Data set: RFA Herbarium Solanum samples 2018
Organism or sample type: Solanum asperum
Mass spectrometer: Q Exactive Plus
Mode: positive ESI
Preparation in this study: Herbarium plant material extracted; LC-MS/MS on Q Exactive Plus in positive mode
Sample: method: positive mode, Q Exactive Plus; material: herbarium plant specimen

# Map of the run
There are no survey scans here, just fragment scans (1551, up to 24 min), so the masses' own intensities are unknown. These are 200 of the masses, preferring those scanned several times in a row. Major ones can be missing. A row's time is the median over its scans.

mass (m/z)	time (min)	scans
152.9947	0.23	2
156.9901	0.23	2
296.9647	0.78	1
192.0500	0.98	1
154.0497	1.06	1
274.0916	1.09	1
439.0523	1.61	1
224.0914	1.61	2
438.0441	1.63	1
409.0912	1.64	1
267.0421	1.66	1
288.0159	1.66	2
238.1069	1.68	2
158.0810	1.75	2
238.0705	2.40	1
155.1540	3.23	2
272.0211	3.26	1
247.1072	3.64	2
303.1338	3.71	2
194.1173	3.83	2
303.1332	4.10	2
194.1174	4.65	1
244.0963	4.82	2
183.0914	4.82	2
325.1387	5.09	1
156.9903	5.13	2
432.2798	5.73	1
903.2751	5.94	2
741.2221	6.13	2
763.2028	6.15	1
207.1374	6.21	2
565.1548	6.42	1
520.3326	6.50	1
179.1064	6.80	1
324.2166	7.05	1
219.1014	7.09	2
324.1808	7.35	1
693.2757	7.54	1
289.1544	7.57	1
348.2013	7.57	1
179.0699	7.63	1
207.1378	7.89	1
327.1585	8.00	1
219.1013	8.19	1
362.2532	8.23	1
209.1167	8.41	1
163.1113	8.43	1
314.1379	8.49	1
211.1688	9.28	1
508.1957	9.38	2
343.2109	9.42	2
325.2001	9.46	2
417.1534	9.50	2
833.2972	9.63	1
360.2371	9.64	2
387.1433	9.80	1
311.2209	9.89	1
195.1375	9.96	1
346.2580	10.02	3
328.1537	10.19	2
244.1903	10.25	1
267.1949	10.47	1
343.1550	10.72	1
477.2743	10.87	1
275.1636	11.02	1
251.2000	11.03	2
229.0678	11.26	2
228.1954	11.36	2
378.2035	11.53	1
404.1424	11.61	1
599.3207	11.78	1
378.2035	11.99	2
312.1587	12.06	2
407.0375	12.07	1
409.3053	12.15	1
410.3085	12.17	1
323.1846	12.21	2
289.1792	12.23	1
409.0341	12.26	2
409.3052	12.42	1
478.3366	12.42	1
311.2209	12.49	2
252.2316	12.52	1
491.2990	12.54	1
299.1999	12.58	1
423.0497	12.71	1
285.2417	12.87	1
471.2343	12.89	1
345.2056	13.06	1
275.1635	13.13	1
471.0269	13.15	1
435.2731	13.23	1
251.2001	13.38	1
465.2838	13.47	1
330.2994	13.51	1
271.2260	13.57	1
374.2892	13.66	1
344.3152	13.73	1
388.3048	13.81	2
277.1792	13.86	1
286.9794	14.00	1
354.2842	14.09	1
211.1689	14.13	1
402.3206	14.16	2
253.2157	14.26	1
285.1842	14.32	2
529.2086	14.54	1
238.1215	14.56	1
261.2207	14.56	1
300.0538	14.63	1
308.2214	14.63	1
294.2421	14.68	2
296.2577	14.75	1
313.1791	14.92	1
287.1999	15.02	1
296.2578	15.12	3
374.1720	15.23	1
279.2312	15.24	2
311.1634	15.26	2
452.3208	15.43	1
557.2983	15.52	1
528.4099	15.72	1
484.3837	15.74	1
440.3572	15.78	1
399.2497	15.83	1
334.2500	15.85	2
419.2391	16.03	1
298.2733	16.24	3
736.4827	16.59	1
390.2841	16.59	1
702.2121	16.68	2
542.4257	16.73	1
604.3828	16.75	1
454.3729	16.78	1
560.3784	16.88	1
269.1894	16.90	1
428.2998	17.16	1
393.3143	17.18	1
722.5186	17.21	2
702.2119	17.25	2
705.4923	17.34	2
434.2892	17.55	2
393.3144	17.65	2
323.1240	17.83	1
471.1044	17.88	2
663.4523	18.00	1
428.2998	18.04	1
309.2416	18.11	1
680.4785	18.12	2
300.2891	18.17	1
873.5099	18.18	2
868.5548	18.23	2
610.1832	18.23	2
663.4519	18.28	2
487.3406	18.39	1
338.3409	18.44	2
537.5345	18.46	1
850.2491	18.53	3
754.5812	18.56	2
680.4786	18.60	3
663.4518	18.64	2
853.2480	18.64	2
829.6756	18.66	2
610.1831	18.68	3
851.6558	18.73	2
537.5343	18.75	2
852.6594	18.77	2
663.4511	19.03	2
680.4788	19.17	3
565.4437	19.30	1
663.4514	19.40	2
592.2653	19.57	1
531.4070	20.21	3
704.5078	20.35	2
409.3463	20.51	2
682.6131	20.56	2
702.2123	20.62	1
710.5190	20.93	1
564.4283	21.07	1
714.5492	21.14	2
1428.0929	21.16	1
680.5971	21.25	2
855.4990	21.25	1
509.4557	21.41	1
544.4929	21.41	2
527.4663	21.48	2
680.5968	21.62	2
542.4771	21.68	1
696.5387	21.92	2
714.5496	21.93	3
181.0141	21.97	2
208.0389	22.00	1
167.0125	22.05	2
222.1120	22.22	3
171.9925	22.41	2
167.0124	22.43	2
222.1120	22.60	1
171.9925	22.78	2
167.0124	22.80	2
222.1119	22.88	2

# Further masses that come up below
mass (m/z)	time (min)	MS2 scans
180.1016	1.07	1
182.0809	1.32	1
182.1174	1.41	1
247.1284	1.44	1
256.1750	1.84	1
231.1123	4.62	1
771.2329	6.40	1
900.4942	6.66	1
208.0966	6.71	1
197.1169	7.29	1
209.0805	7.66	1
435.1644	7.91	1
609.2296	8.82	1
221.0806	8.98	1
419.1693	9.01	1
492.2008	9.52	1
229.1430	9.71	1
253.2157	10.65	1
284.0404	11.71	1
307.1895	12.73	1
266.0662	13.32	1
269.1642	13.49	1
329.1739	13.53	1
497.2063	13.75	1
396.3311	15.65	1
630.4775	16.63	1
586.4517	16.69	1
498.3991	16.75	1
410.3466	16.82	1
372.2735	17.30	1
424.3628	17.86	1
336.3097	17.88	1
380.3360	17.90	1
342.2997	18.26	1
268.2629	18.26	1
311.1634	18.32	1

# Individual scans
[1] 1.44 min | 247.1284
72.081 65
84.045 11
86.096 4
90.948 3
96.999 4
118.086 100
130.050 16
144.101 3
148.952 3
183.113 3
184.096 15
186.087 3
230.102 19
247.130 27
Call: Tentatively gamma-glutamylvaline, CC(C)C(NC(=O)CCC(N)C(=O)O)C(=O)O (C10H18N2O5, [M+H]+). Confidence 0.69. Likely class: Carboxylic acids and derivatives.
Assigned peaks: 247.130: C10H19N2O5+ precursor; 230.102: C10H16NO5+ (loss of NH3); 184.096: C9H14NO3+ (loss of CH5NO2); 130.050: C5H8NO3+ (loss of C5H11NO2); 118.086: C5H12NO2+ (loss of C5H7NO3); 84.045: C4H6NO+ (loss of C6H13NO4); 72.081: C4H10N+ (loss of C6H9NO5)
Candidates for C10H18N2O5 [M+H]+, with the chance of each: gamma-glutamylvaline, CC(C)C(NC(=O)CCC(N)C(=O)O)C(=O)O, p=0.69; 2-amino-5-[[(1S)-1-carboxybutyl]amino]-5-oxopentanoic acid, CCCC(NC(=O)CCC(N)C(=O)O)C(=O)O, p=0.04; not listed, p=0.27

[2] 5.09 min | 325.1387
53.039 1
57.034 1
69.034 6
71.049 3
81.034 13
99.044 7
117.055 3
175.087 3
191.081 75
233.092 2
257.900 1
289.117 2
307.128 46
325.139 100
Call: [M+H]+ of C15H20N2O6, probably Quinoxalinedione + 2Methyl +, Cc1cc2[nH]c(=O)c(=O)n(CC(O)C(O)C(O)CO)c2cc1C. Confidence 0.84. Likely class: Diazanaphthalenes.
Assigned peaks: 325.139: C15H21N2O6+ precursor; 307.128: C15H19N2O5+ (loss of H2O); 191.081: C10H11N2O2+ from *n1c(=O)c(=O)[nH]c2cc(C)c(C)cc21; 175.087: C10H11N2O+ (loss of C5H10O5); 99.044: C5H7O2+; 81.034: C5H5O+; 71.049: C4H7O+; 69.034: C4H5O+
Candidates for C15H20N2O6 [M+H]+, with the chance of each: Quinoxalinedione + 2Methyl +, Cc1cc2[nH]c(=O)c(=O)n(CC(O)C(O)C(O)CO)c2cc1C, p=0.84; not listed, p=0.16

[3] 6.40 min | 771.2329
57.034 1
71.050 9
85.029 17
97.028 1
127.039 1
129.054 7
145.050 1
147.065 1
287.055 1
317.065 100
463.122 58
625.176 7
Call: [M+H]+ of C34H42O20; a weak lead is COc1cc(-c2oc3cc(OC4OC(COC5OC(C)C(O)C(O)C5O)C(O)C(O)C4O)cc(O)c3c(=O)c2OC2OC(C)C(O)C(O)C2O)ccc1O or something close to it. Confidence 0.52. Likely class: Flavonoids.
Assigned peaks: 625.176: C28H33O16+ (loss of C6H10O4); 463.122: C22H23O11+; 317.065: C16H13O7+; 129.054: C6H9O3+; 85.029: C4H5O2+; 71.050: C4H7O+

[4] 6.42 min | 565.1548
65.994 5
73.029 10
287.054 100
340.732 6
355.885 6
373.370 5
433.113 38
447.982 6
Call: [M+H]+ of C26H28O14; a weak lead is Kaempferol 3-xylosyl-(1->2)-rhamnoside, CC1OC(Oc2c(-c3ccc(O)cc3)oc3cc(O)cc(O)c3c2=O)C(OC2OCC(O)C(O)C2O)C(O)C1O or something close to it. Confidence 0.51. Likely class: Flavonoids.
Assigned peaks: 433.113: C21H21O10+ (loss of C5H8O4); 287.054: C15H11O6+; 73.029: C3H5O2+

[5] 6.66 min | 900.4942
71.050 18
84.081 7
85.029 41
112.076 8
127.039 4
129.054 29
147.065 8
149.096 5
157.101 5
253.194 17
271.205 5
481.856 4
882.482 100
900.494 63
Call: [M+H]+ of C45H73NO17; a weak lead is CC1CNC2(OC3CC4C5CC=C6CC(OC7OC(CO)C(O)C(OC8OC(CO)C(O)C(O)C8O)C7OC7OC(C)C(O)C(O)C7O)CCC6(C)C5CCC4(C)C3C2C)C(O)C1 or something close to it. Confidence 0.52. Likely class: Steroids and steroid derivatives.
Assigned peaks: 900.494: C45H74NO17+ precursor; 882.482: C45H72NO16+ (loss of H2O); 271.205: C19H27O+; 253.194: C19H25+; 157.101: C12H13+; 149.096: C10H13O+; 147.065: C6H11O4+; 129.054: C6H9O3+; 127.039: C6H7O3+; 112.076: C6H10NO+; 85.029: C4H5O2+; 84.081: C5H10N+; 71.050: C4H7O+

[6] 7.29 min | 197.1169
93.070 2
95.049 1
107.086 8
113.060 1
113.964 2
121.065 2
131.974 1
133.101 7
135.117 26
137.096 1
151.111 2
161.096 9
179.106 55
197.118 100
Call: Putatively Loliolide (C11H16O3, [M+H]+): CC1(C)CC(O)CC2(C)OC(=O)C=C12. Class: Benzofurans.
Assigned peaks: 197.118: C11H17O3+ precursor; 179.106: C11H15O2+ (loss of H2O); 161.096: C11H13O+ (loss of 2 H2O); 151.111: C10H15O+ (loss of CH2O2); 137.096: C9H13O+ (loss of C2H4O2); 135.117: C10H15+ (loss of CH2O3); 133.101: C10H13+ (loss of CH2O2 + H2O); 121.065: C8H9O+ (loss of C3H8O2); 113.060: C6H9O2+ (loss of C5H8O); 107.086: C8H11+ (loss of C3H6O3); 95.049: C6H7O+ (loss of C5H10O2); 93.070: C7H9+ (loss of C4H8O3)

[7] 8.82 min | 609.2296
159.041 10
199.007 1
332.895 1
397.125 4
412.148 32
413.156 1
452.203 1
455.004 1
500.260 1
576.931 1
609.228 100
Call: [M+Na]+ of C31H38O11; a weak lead is COc1cc(CC2COC(c3cc(OC)c(OC(CO)C(O)c4ccc(O)c(OC)c4)c(OC)c3)C2CO)ccc1O or something close to it. Confidence 0.51.
Assigned peaks: 609.228: C31H38NaO11+ precursor; 413.156: C21H26NaO7+ (loss of C10H12O4); 412.148: C21H25NaO7+•; 397.125: C20H22NaO7+; 159.041: C8H8NaO2+
Candidates for C31H38O11 [M+Na]+, with the chance of each: COc1cc(CC2COC(c3cc(OC)c(OC(CO)C(O)c4ccc(O)c(OC)c4)c(OC)c3)C2CO)ccc1O, p=0.25; COc1cc(C(O)C(CO)Oc2c(OC)cc(C3Oc4c(OC)cc(CCCO)cc4C3CO)cc2OC)ccc1O, p=0.24; not listed, p=0.51

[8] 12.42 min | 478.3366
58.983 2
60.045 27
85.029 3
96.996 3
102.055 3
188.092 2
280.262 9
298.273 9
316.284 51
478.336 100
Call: A weak lead: HexCer 18:0;O2, C24H47NO8, [M+H]+. Confidence 0.61.
Assigned peaks: 478.336: C24H48NO8+ precursor; 316.284: C18H38NO3+ (loss of C6H10O5); 298.273: C18H36NO2+ (loss of C6H12O6); 188.092: C8H14NO4+; 102.055: C4H8NO2+; 85.029: C4H5O2+; 60.045: C2H6NO+

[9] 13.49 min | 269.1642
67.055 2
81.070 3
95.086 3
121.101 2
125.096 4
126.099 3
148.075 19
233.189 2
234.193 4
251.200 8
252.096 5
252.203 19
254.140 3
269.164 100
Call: Tentatively Michler`s ketone, CN(C)c1ccc(C(=O)c2ccc(N(C)C)cc2)cc1 (C17H20N2O, [M+H]+).

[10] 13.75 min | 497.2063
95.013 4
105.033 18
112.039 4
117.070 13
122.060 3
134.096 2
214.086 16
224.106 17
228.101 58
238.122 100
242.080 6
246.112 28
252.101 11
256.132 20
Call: Tentatively O=C(NC(COC(=O)C(Cc1ccccc1)NC(=O)c1ccco1)Cc1ccccc1)c1ccccc1 (C30H28N2O5, [M+H]+). Confidence 0.67. Likely class: Carboxylic acids and derivatives.
Assigned peaks: 256.132: C16H18NO2+; 252.101: C16H14NO2+; 246.112: C14H16NO3+; 242.080: C14H12NO3+; 238.122: C16H16NO+; 228.101: C14H14NO2+; 224.106: C15H14NO+; 214.086: C13H12NO2+; 117.070: C9H9+; 112.039: C5H6NO2+; 105.033: C7H5O+
Candidates for C30H28N2O5 [M+H]+, with the chance of each: O=C(NC(COC(=O)C(Cc1ccccc1)NC(=O)c1ccco1)Cc1ccccc1)c1ccccc1, p=0.67; not listed, p=0.33

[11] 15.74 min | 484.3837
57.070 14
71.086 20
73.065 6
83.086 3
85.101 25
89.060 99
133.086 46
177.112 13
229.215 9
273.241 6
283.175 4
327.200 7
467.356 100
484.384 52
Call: [M+NH4]+ of C24H50O8; a weak lead is CCCCCCCCCCOCCOCCOCCOCCOCCOCCOCCO or something close to it. Confidence 0.66. Likely class: Organooxygen compounds.
Assigned peaks: 484.384: C24H54NO8+ precursor; 467.356: C24H51O8+ (loss of NH3); 327.200: C14H31O8+ (loss of C10H23N); 283.175: C12H27O7+; 229.215: C14H29O2+; 177.112: C8H17O4+; 133.086: C6H13O3+; 89.060: C4H9O2+; 85.101: C6H13+; 73.065: C4H9O+; 71.086: C5H11+; 57.070: C4H9+

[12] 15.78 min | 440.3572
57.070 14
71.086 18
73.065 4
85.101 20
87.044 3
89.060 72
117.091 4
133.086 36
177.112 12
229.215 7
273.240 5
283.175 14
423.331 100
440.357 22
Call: [M+NH4]+ of C22H46O7; a weak lead is CCCCCCCCCCOCCOCCOCCOCCOCCOCCO or something close to it. Confidence 0.63. Likely class: Organooxygen compounds.
Assigned peaks: 440.357: C22H50NO7+ precursor; 423.331: C22H47O7+ (loss of NH3); 283.175: C12H27O7+ (loss of C10H23N); 229.215: C14H29O2+; 177.112: C8H17O4+; 133.086: C6H13O3+; 117.091: C6H13O2+; 89.060: C4H9O2+; 85.101: C6H13+; 71.086: C5H11+; 57.070: C4H9+

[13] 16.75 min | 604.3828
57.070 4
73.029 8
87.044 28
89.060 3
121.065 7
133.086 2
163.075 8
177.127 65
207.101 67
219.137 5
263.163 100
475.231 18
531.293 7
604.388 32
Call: [M+NH4]+ of C34H50O8, probably Cc1cc(CCC(=O)OCCOCCOCCOC(=O)CCc2cc(C)c(O)c(C(C)(C)C)c2)cc(C(C)(C)C)c1O. Confidence 0.83. Likely class: Benzene and substituted derivatives.
Assigned peaks: 604.388: C34H54NO8+ precursor; 531.293: C30H43O8+ (loss of C4H11N); 475.231: C26H35O8+ (loss of C8H19N); 263.163: C16H23O3+ from *CCOC(=O)CCc1cc(C)c(O)c(C(C)(C)C)c1; 219.137: C14H19O2+ from *C(=O)CCc1cc(C)c(O)c(C(C)(C)C)c1; 207.101: C12H15O3+; 177.127: C12H17O+ from *Cc1cc(C)c(O)c(C(C)(C)C)c1; 163.075: C10H11O2+; 121.065: C8H9O+; 87.044: C4H7O2+; 73.029: C3H5O2+
Candidates for C34H50O8 [M+NH4]+, with the chance of each: Cc1cc(CCC(=O)OCCOCCOCCOC(=O)CCc2cc(C)c(O)c(C(C)(C)C)c2)cc(C(C)(C)C)c1O, p=0.83; not listed, p=0.17

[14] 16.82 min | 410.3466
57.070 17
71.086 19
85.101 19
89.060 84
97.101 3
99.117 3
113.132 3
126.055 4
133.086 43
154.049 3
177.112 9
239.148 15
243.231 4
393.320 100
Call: [M+NH4]+ of C21H44O6; a weak lead is 2-[2-[2-[2-(2-undecoxyethoxy)ethoxy]ethoxy]ethoxy]ethanol, CCCCCCCCCCCOCCOCCOCCOCCOCCO or something close to it. Confidence 0.56. Likely class: Organooxygen compounds.
Assigned peaks: 393.320: C21H45O6+ (loss of NH3); 239.148: C10H23O6+ (loss of C11H25N); 85.101: C6H13+; 71.086: C5H11+; 57.070: C4H9+

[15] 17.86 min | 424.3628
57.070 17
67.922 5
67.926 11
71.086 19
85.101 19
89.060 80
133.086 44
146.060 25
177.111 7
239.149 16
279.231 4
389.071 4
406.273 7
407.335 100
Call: [M+NH4]+ of C22H46O6; probably Laureth-5, CCCCCCCCCCCCOCCOCCOCCOCCOCCO or a near isomer. Confidence 0.74. Likely class: Organooxygen compounds.
Assigned peaks: 407.335: C22H47O6+ (loss of NH3); 239.149: C10H23O6+ (loss of C12H27N); 85.101: C6H13+; 71.086: C5H11+; 57.070: C4H9+

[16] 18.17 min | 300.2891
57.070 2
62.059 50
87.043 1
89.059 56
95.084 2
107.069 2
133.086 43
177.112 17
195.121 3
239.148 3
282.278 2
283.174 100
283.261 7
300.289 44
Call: N-acylethanolamine; NAE 16:0; C18H37NO2; [M+H]+. The spectrum gives chain length, not branching or attachment site.
Assigned peaks: 300.289: C18H38NO2+ precursor; 62.059: C2H8NO+

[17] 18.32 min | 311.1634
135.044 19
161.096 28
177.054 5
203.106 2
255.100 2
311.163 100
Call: Putatively Avobenzone (C20H22O3, [M+H]+): COc1ccc(C(=O)CC(=O)c2ccc(C(C)(C)C)cc2)cc1. Belongs to Linear 1,3-diarylpropanoids.
Assigned peaks: 311.163: C20H23O3+ precursor; 203.106: C13H15O2+ from *C(=O)CC(=O)c1ccc(C(C)(C)C)cc1; 177.054: C10H9O3+ from *C(=O)CC(=O)c1ccc(OC)cc1; 161.096: C11H13O+ from *C(=O)c1ccc(C(C)(C)C)cc1; 135.044: C8H7O2+ methylenedioxybenzyl or methoxybenzoyl

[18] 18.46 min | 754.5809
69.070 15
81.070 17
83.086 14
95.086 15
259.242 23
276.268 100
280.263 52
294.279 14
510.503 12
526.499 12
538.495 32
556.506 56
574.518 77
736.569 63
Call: Lipid HexCer 37:3;O3 (C43H79NO9, [M+H]+); chains and positions are not fixed. Confidence 0.93.
Assigned peaks: 574.518: C37H68NO3+ (loss of C6H12O6); 510.503: C36H64N+; 294.279: C19H36NO+; 280.263: C18H34NO+; 276.268: C19H34N+; 259.242: C19H31+; 95.086: C7H11+; 83.086: C6H11+; 81.070: C6H9+; 69.070: C5H9+

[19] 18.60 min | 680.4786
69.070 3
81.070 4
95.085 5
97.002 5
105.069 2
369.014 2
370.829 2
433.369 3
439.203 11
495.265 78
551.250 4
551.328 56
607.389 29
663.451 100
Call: [M+NH4]+ of C42H63O4P, probably Tris(2,4-di-tert-butylphenyl)phosphate, CC(C)(C)c1ccc(OP(=O)(Oc2ccc(C(C)(C)C)cc2C(C)(C)C)Oc2ccc(C(C)(C)C)cc2C(C)(C)C)c(C(C)(C)C)c1. Confidence 0.72. Likely class: Organic phosphoric acids and derivatives.
Assigned peaks: 663.451: C42H64O4P+ (loss of NH3); 607.389: C38H56O4P+ (loss of C4H11N); 551.328: C34H48O4P+ (loss of C8H19N); 495.265: C30H40O4P+ (loss of C12H27N); 439.203: C26H32O4P+; 95.085: C7H11+; 81.070: C6H9+
Candidates for C42H63O4P [M+NH4]+, with the chance of each: Tris(2,4-di-tert-butylphenyl)phosphate, CC(C)(C)c1ccc(OP(=O)(Oc2ccc(C(C)(C)C)cc2C(C)(C)C)Oc2ccc(C(C)(C)C)cc2C(C)(C)C)c(C(C)(C)C)c1, p=0.72; tris(3,5-ditert-butylphenyl) phosphate, CC(C)(C)c1cc(OP(=O)(Oc2cc(C(C)(C)C)cc(C(C)(C)C)c2)Oc2cc(C(C)(C)C)cc(C(C)(C)C)c2)cc(C(C)(C)C)c1, p=0.04; not listed, p=0.24

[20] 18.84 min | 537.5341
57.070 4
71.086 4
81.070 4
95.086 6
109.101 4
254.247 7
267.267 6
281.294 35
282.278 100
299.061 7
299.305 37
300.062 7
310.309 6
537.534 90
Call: [M+H]+ of C34H68N2O2; probably N-[2-(hexadecanoylamino)ethyl]hexadecanamide, CCCCCCCCCCCCCCCC(=O)NCCNC(=O)CCCCCCCCCCCCCCC or a near isomer. Confidence 0.70. Likely class: Fatty Acyls.
Assigned peaks: 537.534: C34H69N2O2+ precursor; 310.309: C20H40NO+; 299.305: C18H39N2O+; 282.278: C18H36NO+; 281.294: C18H37N2+; 254.247: C16H32NO+; 109.101: C8H13+; 95.086: C7H11+; 57.070: C4H9+

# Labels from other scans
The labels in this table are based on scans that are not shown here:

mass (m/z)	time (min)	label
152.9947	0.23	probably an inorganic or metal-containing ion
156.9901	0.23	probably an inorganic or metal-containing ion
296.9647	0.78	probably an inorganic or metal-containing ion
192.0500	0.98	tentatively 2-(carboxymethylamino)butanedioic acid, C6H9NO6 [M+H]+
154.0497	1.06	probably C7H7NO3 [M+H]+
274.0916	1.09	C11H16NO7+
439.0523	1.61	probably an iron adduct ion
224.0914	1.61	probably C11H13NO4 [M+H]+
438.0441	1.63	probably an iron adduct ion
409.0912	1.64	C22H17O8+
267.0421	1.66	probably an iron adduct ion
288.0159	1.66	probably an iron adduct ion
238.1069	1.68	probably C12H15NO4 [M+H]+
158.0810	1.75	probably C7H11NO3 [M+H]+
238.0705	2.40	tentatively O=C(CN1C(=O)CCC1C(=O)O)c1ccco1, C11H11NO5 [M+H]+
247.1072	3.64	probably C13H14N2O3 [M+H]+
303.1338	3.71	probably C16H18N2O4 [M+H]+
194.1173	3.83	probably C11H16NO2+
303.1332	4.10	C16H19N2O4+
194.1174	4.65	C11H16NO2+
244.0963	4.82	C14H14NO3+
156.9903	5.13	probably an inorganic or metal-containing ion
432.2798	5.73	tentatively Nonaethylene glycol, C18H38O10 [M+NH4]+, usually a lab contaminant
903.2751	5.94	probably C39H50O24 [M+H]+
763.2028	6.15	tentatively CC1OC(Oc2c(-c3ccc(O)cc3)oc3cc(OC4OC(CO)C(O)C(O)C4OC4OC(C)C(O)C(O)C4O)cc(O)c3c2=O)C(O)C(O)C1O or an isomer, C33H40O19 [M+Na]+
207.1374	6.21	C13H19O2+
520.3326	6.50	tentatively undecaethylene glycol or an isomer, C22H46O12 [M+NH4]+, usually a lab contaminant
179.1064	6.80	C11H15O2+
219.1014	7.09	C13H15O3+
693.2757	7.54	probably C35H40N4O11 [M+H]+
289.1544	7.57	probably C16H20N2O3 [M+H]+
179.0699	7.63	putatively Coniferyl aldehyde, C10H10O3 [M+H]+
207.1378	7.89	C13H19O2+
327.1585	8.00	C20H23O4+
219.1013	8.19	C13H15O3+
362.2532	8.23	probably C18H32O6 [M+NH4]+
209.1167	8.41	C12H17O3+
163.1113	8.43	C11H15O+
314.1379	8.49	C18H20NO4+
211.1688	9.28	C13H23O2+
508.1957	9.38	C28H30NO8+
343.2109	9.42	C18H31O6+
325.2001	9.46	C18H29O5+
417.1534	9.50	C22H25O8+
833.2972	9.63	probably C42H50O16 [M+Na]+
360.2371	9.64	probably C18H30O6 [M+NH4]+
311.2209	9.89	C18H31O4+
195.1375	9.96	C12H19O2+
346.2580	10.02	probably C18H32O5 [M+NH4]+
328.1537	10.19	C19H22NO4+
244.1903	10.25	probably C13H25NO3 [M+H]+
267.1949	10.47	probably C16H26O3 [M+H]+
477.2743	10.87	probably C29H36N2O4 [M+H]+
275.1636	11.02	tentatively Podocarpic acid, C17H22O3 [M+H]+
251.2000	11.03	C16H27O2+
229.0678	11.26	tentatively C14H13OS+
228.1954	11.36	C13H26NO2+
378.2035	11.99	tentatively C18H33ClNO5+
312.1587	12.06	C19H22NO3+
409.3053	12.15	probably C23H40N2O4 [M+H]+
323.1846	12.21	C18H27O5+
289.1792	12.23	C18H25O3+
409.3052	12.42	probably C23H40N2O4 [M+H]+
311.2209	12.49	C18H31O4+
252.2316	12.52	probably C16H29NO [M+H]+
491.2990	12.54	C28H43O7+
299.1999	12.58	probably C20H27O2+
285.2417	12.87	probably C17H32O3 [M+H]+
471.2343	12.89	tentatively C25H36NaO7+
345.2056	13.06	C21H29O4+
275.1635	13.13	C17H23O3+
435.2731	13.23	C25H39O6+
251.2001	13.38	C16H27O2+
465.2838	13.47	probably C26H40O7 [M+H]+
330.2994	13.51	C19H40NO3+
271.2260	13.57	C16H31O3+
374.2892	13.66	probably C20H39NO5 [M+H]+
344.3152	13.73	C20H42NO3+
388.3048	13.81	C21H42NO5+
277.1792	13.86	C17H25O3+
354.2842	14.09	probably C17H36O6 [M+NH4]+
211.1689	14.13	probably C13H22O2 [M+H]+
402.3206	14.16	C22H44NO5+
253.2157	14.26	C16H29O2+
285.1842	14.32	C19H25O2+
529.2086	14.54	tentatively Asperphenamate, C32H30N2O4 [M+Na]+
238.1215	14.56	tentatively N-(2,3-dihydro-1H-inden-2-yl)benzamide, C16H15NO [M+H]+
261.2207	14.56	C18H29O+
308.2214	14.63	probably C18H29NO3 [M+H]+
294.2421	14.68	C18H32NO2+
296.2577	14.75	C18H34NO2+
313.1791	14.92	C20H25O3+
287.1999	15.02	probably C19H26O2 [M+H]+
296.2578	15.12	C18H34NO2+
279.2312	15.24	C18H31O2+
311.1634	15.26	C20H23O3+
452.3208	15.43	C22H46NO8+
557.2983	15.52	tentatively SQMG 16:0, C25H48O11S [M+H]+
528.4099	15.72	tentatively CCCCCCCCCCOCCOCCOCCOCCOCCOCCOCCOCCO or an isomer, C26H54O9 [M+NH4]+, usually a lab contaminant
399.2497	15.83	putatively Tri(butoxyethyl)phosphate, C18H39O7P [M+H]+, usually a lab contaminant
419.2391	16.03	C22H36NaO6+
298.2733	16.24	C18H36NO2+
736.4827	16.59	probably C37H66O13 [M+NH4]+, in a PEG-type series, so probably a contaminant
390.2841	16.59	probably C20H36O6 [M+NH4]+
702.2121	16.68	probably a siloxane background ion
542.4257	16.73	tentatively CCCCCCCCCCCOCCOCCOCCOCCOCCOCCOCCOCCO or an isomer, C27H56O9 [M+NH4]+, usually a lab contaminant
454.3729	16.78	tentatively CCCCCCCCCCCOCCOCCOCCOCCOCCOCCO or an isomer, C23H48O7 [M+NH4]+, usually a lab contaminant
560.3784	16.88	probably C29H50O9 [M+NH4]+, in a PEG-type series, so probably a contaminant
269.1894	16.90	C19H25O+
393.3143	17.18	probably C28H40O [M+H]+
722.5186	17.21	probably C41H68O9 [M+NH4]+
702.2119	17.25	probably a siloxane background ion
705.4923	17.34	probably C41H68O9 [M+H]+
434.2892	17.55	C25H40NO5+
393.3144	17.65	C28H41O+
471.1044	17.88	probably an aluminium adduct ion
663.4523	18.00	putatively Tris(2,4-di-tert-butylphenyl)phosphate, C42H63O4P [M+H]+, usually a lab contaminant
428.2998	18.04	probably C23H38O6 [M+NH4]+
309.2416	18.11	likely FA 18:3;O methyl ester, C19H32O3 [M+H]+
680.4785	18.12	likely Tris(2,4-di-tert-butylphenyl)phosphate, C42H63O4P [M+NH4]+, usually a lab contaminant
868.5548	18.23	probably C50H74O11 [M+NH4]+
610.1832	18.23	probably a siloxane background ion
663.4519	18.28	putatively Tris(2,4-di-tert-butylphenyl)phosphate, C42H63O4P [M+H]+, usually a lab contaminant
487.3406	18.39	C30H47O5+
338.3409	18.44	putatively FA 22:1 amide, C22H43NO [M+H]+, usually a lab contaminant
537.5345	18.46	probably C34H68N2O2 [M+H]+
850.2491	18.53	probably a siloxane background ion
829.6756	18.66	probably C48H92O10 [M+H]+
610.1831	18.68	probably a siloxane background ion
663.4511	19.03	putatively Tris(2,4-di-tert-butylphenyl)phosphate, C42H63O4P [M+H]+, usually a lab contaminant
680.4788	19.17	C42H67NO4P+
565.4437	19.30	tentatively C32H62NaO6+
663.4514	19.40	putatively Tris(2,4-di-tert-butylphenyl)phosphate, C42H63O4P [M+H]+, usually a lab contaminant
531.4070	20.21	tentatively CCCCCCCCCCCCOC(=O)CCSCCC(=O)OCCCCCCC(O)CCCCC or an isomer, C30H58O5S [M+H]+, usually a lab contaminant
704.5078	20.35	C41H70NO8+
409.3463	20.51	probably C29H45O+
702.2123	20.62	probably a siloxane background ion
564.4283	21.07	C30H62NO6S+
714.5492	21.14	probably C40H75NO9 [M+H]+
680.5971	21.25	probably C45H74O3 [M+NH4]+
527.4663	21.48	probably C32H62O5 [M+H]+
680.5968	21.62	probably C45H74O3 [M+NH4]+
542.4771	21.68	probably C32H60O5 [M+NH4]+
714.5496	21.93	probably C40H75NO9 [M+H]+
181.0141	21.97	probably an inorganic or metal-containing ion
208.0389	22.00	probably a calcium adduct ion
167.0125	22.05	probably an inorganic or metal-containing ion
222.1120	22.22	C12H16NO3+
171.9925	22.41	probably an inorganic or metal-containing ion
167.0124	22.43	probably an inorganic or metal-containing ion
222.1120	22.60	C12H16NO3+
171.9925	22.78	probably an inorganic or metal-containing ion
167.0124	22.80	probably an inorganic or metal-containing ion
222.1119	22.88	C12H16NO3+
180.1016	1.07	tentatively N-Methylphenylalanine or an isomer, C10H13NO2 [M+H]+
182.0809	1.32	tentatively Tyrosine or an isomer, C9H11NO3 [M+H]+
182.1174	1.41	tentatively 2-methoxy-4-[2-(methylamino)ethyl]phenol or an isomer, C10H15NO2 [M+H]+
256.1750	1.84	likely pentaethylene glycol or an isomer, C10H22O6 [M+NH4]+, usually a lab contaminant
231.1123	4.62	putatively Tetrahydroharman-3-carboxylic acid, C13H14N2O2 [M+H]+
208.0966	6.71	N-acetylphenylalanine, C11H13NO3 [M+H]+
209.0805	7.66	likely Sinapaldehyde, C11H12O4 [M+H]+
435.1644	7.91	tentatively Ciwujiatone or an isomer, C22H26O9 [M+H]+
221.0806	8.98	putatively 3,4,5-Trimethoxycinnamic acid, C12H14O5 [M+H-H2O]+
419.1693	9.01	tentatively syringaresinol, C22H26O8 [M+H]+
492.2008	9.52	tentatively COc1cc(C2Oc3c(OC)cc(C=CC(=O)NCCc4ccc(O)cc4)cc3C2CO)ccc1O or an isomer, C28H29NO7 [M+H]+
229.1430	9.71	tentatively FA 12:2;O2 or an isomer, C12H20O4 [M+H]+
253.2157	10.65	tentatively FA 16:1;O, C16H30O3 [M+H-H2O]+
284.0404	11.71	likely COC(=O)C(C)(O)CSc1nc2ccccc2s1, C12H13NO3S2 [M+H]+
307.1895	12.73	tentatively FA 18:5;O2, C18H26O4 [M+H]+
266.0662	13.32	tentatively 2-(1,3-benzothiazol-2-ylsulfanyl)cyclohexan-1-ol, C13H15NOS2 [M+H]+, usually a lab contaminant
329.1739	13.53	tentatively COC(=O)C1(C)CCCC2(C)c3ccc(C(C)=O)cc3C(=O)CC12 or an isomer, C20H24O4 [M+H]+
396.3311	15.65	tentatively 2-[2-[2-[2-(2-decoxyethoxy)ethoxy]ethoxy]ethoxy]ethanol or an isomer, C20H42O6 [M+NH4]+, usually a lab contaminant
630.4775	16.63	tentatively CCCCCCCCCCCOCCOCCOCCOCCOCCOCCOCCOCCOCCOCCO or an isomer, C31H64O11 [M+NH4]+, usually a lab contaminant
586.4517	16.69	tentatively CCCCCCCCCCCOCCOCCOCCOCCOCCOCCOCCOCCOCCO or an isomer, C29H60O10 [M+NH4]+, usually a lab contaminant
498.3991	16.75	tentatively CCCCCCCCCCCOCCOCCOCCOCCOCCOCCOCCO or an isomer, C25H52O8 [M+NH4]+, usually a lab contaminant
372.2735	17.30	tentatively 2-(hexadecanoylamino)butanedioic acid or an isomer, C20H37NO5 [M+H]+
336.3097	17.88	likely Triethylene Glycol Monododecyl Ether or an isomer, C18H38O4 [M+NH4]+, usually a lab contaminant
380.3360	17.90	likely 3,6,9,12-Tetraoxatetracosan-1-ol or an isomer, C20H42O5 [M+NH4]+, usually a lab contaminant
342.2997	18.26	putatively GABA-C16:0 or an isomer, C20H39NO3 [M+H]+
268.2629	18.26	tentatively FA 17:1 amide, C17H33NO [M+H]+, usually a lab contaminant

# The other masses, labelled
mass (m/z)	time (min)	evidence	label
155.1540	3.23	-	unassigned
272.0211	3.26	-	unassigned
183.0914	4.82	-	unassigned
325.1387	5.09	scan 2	likely Quinoxalinedione + 2Methyl +, C15H20N2O6 [M+H]+
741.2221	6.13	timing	probably [M+H]+ of the molecule that gives 763.2028 (C33H40O19)
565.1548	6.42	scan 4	tentatively Kaempferol 3-xylosyl-(1->2)-rhamnoside or an isomer, C26H28O14 [M+H]+
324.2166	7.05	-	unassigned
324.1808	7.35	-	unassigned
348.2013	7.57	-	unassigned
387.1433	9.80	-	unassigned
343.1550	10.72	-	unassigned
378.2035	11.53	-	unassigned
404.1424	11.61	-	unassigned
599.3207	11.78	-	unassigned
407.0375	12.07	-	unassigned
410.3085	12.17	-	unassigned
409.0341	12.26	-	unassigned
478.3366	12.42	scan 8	tentatively HexCer 18:0;O2, C24H47NO8 [M+H]+
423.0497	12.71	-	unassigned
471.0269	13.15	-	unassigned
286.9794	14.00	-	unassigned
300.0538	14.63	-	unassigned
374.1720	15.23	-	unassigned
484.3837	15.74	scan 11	tentatively CCCCCCCCCCOCCOCCOCCOCCOCCOCCOCCO or an isomer, C24H50O8 [M+NH4]+, usually a lab contaminant
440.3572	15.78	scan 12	tentatively CCCCCCCCCCOCCOCCOCCOCCOCCOCCO or an isomer, C22H46O7 [M+NH4]+, usually a lab contaminant
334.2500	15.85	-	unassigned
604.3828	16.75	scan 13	likely Cc1cc(CCC(=O)OCCOCCOCCOC(=O)CCc2cc(C)c(O)c(C(C)(C)C)c2)cc(C(C)(C)C)c1O, C34H50O8 [M+NH4]+, usually a lab contaminant
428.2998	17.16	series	probably a PEG-type polymer or detergent, one of a series with steps of C2H4O
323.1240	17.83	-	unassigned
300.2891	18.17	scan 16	NAE 16:0, C18H37NO2 [M+H]+
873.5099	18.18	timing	probably [M+Na]+ of the molecule that gives 868.5548 (C50H74O11)
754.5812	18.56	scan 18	HexCer 37:3;O3, C43H79NO9 [M+H]+
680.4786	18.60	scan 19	likely Tris(2,4-di-tert-butylphenyl)phosphate, C42H63O4P [M+NH4]+, usually a lab contaminant
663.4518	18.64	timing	probably [M+H]+ of the molecule that gives 680.4786 (likely Tris(2,4-di-tert-butylphenyl)phosphate), usually a lab contaminant
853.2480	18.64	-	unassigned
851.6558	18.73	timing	probably [M+Na]+ of the molecule that gives 829.6756 (C48H92O10)
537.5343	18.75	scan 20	likely N-[2-(hexadecanoylamino)ethyl]hexadecanamide or an isomer, C34H68N2O2 [M+H]+, usually a lab contaminant
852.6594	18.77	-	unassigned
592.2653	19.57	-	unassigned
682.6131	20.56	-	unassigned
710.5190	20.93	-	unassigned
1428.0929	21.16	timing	probably [2M+H]+ of the molecule that gives 714.5492 (C40H75NO9)
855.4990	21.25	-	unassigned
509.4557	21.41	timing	probably [M+H-H2O]+ of the molecule that gives 527.4663 (C32H62O5)
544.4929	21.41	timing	probably [M+NH4]+ of the molecule that gives 527.4663 (C32H62O5)
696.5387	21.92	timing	probably [M+H-H2O]+ of the molecule that gives 714.5496 (C40H75NO9)
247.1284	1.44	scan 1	tentatively gamma-glutamylvaline, C10H18N2O5 [M+H]+
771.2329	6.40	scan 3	tentatively COc1cc(-c2oc3cc(OC4OC(COC5OC(C)C(O)C(O)C5O)C(O)C(O)C4O)cc(O)c3c(=O)c2OC2OC(C)C(O)C(O)C2O)ccc1O or an isomer, C34H42O20 [M+H]+
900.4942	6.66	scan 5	tentatively CC1CNC2(OC3CC4C5CC=C6CC(OC7OC(CO)C(O)C(OC8OC(CO)C(O)C(O)C8O)C7OC7OC(C)C(O)C(O)C7O)CCC6(C)C5CCC4(C)C3C2C)C(O)C1 or an isomer, C45H73NO17 [M+H]+
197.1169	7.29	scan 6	putatively Loliolide, C11H16O3 [M+H]+
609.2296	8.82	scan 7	tentatively COc1cc(CC2COC(c3cc(OC)c(OC(CO)C(O)c4ccc(O)c(OC)c4)c(OC)c3)C2CO)ccc1O or an isomer, C31H38O11 [M+Na]+
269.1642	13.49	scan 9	tentatively Michler`s ketone, C17H20N2O [M+H]+, usually a lab contaminant
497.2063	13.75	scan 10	tentatively O=C(NC(COC(=O)C(Cc1ccccc1)NC(=O)c1ccco1)Cc1ccccc1)c1ccccc1, C30H28N2O5 [M+H]+
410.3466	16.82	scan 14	tentatively 2-[2-[2-[2-(2-undecoxyethoxy)ethoxy]ethoxy]ethoxy]ethanol or an isomer, C21H44O6 [M+NH4]+, usually a lab contaminant
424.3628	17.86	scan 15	likely Laureth-5 or an isomer, C22H46O6 [M+NH4]+, usually a lab contaminant
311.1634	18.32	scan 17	putatively Avobenzone, C20H22O3 [M+H]+

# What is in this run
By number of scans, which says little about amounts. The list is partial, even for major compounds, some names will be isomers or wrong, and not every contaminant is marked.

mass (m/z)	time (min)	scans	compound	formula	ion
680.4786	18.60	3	likely Tris(2,4-di-tert-butylphenyl)phosphate, usually a lab contaminant	C42H63O4P	[M+NH4]+
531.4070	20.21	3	tentatively CCCCCCCCCCCCOC(=O)CCSCCC(=O)OCCCCCCC(O)CCCCC or an isomer, usually a lab contaminant	C30H58O5S	[M+H]+
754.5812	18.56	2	HexCer 37:3;O3	C43H79NO9	[M+H]+
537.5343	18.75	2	likely N-[2-(hexadecanoylamino)ethyl]hexadecanamide or an isomer, usually a lab contaminant	C34H68N2O2	[M+H]+
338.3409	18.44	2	putatively FA 22:1 amide, usually a lab contaminant	C22H43NO	[M+H]+
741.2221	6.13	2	tentatively CC1OC(Oc2c(-c3ccc(O)cc3)oc3cc(OC4OC(CO)C(O)C(O)C4OC4OC(C)C(O)C(O)C4O)cc(O)c3c2=O)C(O)C(O)C1O or an isomer	C33H40O19	probably [M+H]+
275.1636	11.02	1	tentatively Podocarpic acid	C17H22O3	[M+H]+
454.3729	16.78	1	tentatively CCCCCCCCCCCOCCOCCOCCOCCOCCOCCO or an isomer, usually a lab contaminant	C23H48O7	[M+NH4]+
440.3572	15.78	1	tentatively CCCCCCCCCCOCCOCCOCCOCCOCCOCCO or an isomer, usually a lab contaminant	C22H46O7	[M+NH4]+
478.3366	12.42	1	tentatively HexCer 18:0;O2	C24H47NO8	[M+H]+
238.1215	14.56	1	tentatively N-(2,3-dihydro-1H-inden-2-yl)benzamide	C16H15NO	[M+H]+
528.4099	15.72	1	tentatively CCCCCCCCCCOCCOCCOCCOCCOCCOCCOCCOCCO or an isomer, usually a lab contaminant	C26H54O9	[M+NH4]+
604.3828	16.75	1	likely Cc1cc(CCC(=O)OCCOCCOCCOC(=O)CCc2cc(C)c(O)c(C(C)(C)C)c2)cc(C(C)(C)C)c1O, usually a lab contaminant	C34H50O8	[M+NH4]+
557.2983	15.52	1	tentatively SQMG 16:0	C25H48O11S	[M+H]+
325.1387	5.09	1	likely Quinoxalinedione + 2Methyl +	C15H20N2O6	[M+H]+
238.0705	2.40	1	tentatively O=C(CN1C(=O)CCC1C(=O)O)c1ccco1	C11H11NO5	[M+H]+
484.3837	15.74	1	tentatively CCCCCCCCCCOCCOCCOCCOCCOCCOCCOCCO or an isomer, usually a lab contaminant	C24H50O8	[M+NH4]+
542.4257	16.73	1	tentatively CCCCCCCCCCCOCCOCCOCCOCCOCCOCCOCCOCCO or an isomer, usually a lab contaminant	C27H56O9	[M+NH4]+
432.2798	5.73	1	tentatively Nonaethylene glycol, usually a lab contaminant	C18H38O10	[M+NH4]+
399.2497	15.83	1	putatively Tri(butoxyethyl)phosphate, usually a lab contaminant	C18H39O7P	[M+H]+
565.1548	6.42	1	tentatively Kaempferol 3-xylosyl-(1->2)-rhamnoside or an isomer	C26H28O14	[M+H]+
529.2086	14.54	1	tentatively Asperphenamate	C32H30N2O4	[M+Na]+
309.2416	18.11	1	likely FA 18:3;O methyl ester	C19H32O3	[M+H]+
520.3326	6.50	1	tentatively undecaethylene glycol or an isomer, usually a lab contaminant	C22H46O12	[M+NH4]+
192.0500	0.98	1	tentatively 2-(carboxymethylamino)butanedioic acid	C6H9NO6	[M+H]+
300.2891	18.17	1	NAE 16:0	C18H37NO2	[M+H]+
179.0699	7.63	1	putatively Coniferyl aldehyde	C10H10O3	[M+H]+
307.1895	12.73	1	tentatively FA 18:5;O2	C18H26O4	[M+H]+
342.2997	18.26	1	putatively GABA-C16:0 or an isomer	C20H39NO3	[M+H]+
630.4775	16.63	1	tentatively CCCCCCCCCCCOCCOCCOCCOCCOCCOCCOCCOCCOCCOCCO or an isomer, usually a lab contaminant	C31H64O11	[M+NH4]+
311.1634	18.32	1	putatively Avobenzone	C20H22O3	[M+H]+
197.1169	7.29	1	putatively Loliolide	C11H16O3	[M+H]+
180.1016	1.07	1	tentatively N-Methylphenylalanine or an isomer	C10H13NO2	[M+H]+
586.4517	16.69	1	tentatively CCCCCCCCCCCOCCOCCOCCOCCOCCOCCOCCOCCOCCO or an isomer, usually a lab contaminant	C29H60O10	[M+NH4]+
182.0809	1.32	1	tentatively Tyrosine or an isomer	C9H11NO3	[M+H]+
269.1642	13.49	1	tentatively Michler`s ketone, usually a lab contaminant	C17H20N2O	[M+H]+
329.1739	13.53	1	tentatively COC(=O)C1(C)CCCC2(C)c3ccc(C(C)=O)cc3C(=O)CC12 or an isomer	C20H24O4	[M+H]+
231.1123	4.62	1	putatively Tetrahydroharman-3-carboxylic acid	C13H14N2O2	[M+H]+
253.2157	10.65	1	tentatively FA 16:1;O	C16H30O3	[M+H-H2O]+
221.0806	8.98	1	putatively 3,4,5-Trimethoxycinnamic acid	C12H14O5	[M+H-H2O]+
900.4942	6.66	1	tentatively CC1CNC2(OC3CC4C5CC=C6CC(OC7OC(CO)C(O)C(OC8OC(CO)C(O)C(O)C8O)C7OC7OC(C)C(O)C(O)C7O)CCC6(C)C5CCC4(C)C3C2C)C(O)C1 or an isomer	C45H73NO17	[M+H]+
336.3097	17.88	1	likely Triethylene Glycol Monododecyl Ether or an isomer, usually a lab contaminant	C18H38O4	[M+NH4]+
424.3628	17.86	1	likely Laureth-5 or an isomer, usually a lab contaminant	C22H46O6	[M+NH4]+
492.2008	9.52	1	tentatively COc1cc(C2Oc3c(OC)cc(C=CC(=O)NCCc4ccc(O)cc4)cc3C2CO)ccc1O or an isomer	C28H29NO7	[M+H]+
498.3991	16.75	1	tentatively CCCCCCCCCCCOCCOCCOCCOCCOCCOCCOCCO or an isomer, usually a lab contaminant	C25H52O8	[M+NH4]+
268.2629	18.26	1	tentatively FA 17:1 amide, usually a lab contaminant	C17H33NO	[M+H]+
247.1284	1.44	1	tentatively gamma-glutamylvaline	C10H18N2O5	[M+H]+
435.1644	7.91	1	tentatively Ciwujiatone or an isomer	C22H26O9	[M+H]+
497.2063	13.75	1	tentatively O=C(NC(COC(=O)C(Cc1ccccc1)NC(=O)c1ccco1)Cc1ccccc1)c1ccccc1	C30H28N2O5	[M+H]+
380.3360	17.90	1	likely 3,6,9,12-Tetraoxatetracosan-1-ol or an isomer, usually a lab contaminant	C20H42O5	[M+NH4]+
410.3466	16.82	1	tentatively 2-[2-[2-[2-(2-undecoxyethoxy)ethoxy]ethoxy]ethoxy]ethanol or an isomer, usually a lab contaminant	C21H44O6	[M+NH4]+
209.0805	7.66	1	likely Sinapaldehyde	C11H12O4	[M+H]+
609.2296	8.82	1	tentatively COc1cc(CC2COC(c3cc(OC)c(OC(CO)C(O)c4ccc(O)c(OC)c4)c(OC)c3)C2CO)ccc1O or an isomer	C31H38O11	[M+Na]+
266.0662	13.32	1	tentatively 2-(1,3-benzothiazol-2-ylsulfanyl)cyclohexan-1-ol, usually a lab contaminant	C13H15NOS2	[M+H]+
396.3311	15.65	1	tentatively 2-[2-[2-[2-(2-decoxyethoxy)ethoxy]ethoxy]ethoxy]ethanol or an isomer, usually a lab contaminant	C20H42O6	[M+NH4]+
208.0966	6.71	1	N-acetylphenylalanine	C11H13NO3	[M+H]+
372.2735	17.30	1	tentatively 2-(hexadecanoylamino)butanedioic acid or an isomer	C20H37NO5	[M+H]+
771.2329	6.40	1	tentatively COc1cc(-c2oc3cc(OC4OC(COC5OC(C)C(O)C(O)C5O)C(O)C(O)C4O)cc(O)c3c(=O)c2OC2OC(C)C(O)C(O)C2O)ccc1O or an isomer	C34H42O20	[M+H]+
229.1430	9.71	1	tentatively FA 12:2;O2 or an isomer	C12H20O4	[M+H]+
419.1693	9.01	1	tentatively syringaresinol	C22H26O8	[M+H]+
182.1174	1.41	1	tentatively 2-methoxy-4-[2-(methylamino)ethyl]phenol or an isomer	C10H15NO2	[M+H]+
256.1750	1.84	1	likely pentaethylene glycol or an isomer, usually a lab contaminant	C10H22O6	[M+NH4]+
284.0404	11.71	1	likely COC(=O)C(C)(O)CSc1nc2ccccc2s1	C12H13NO3S2	[M+H]+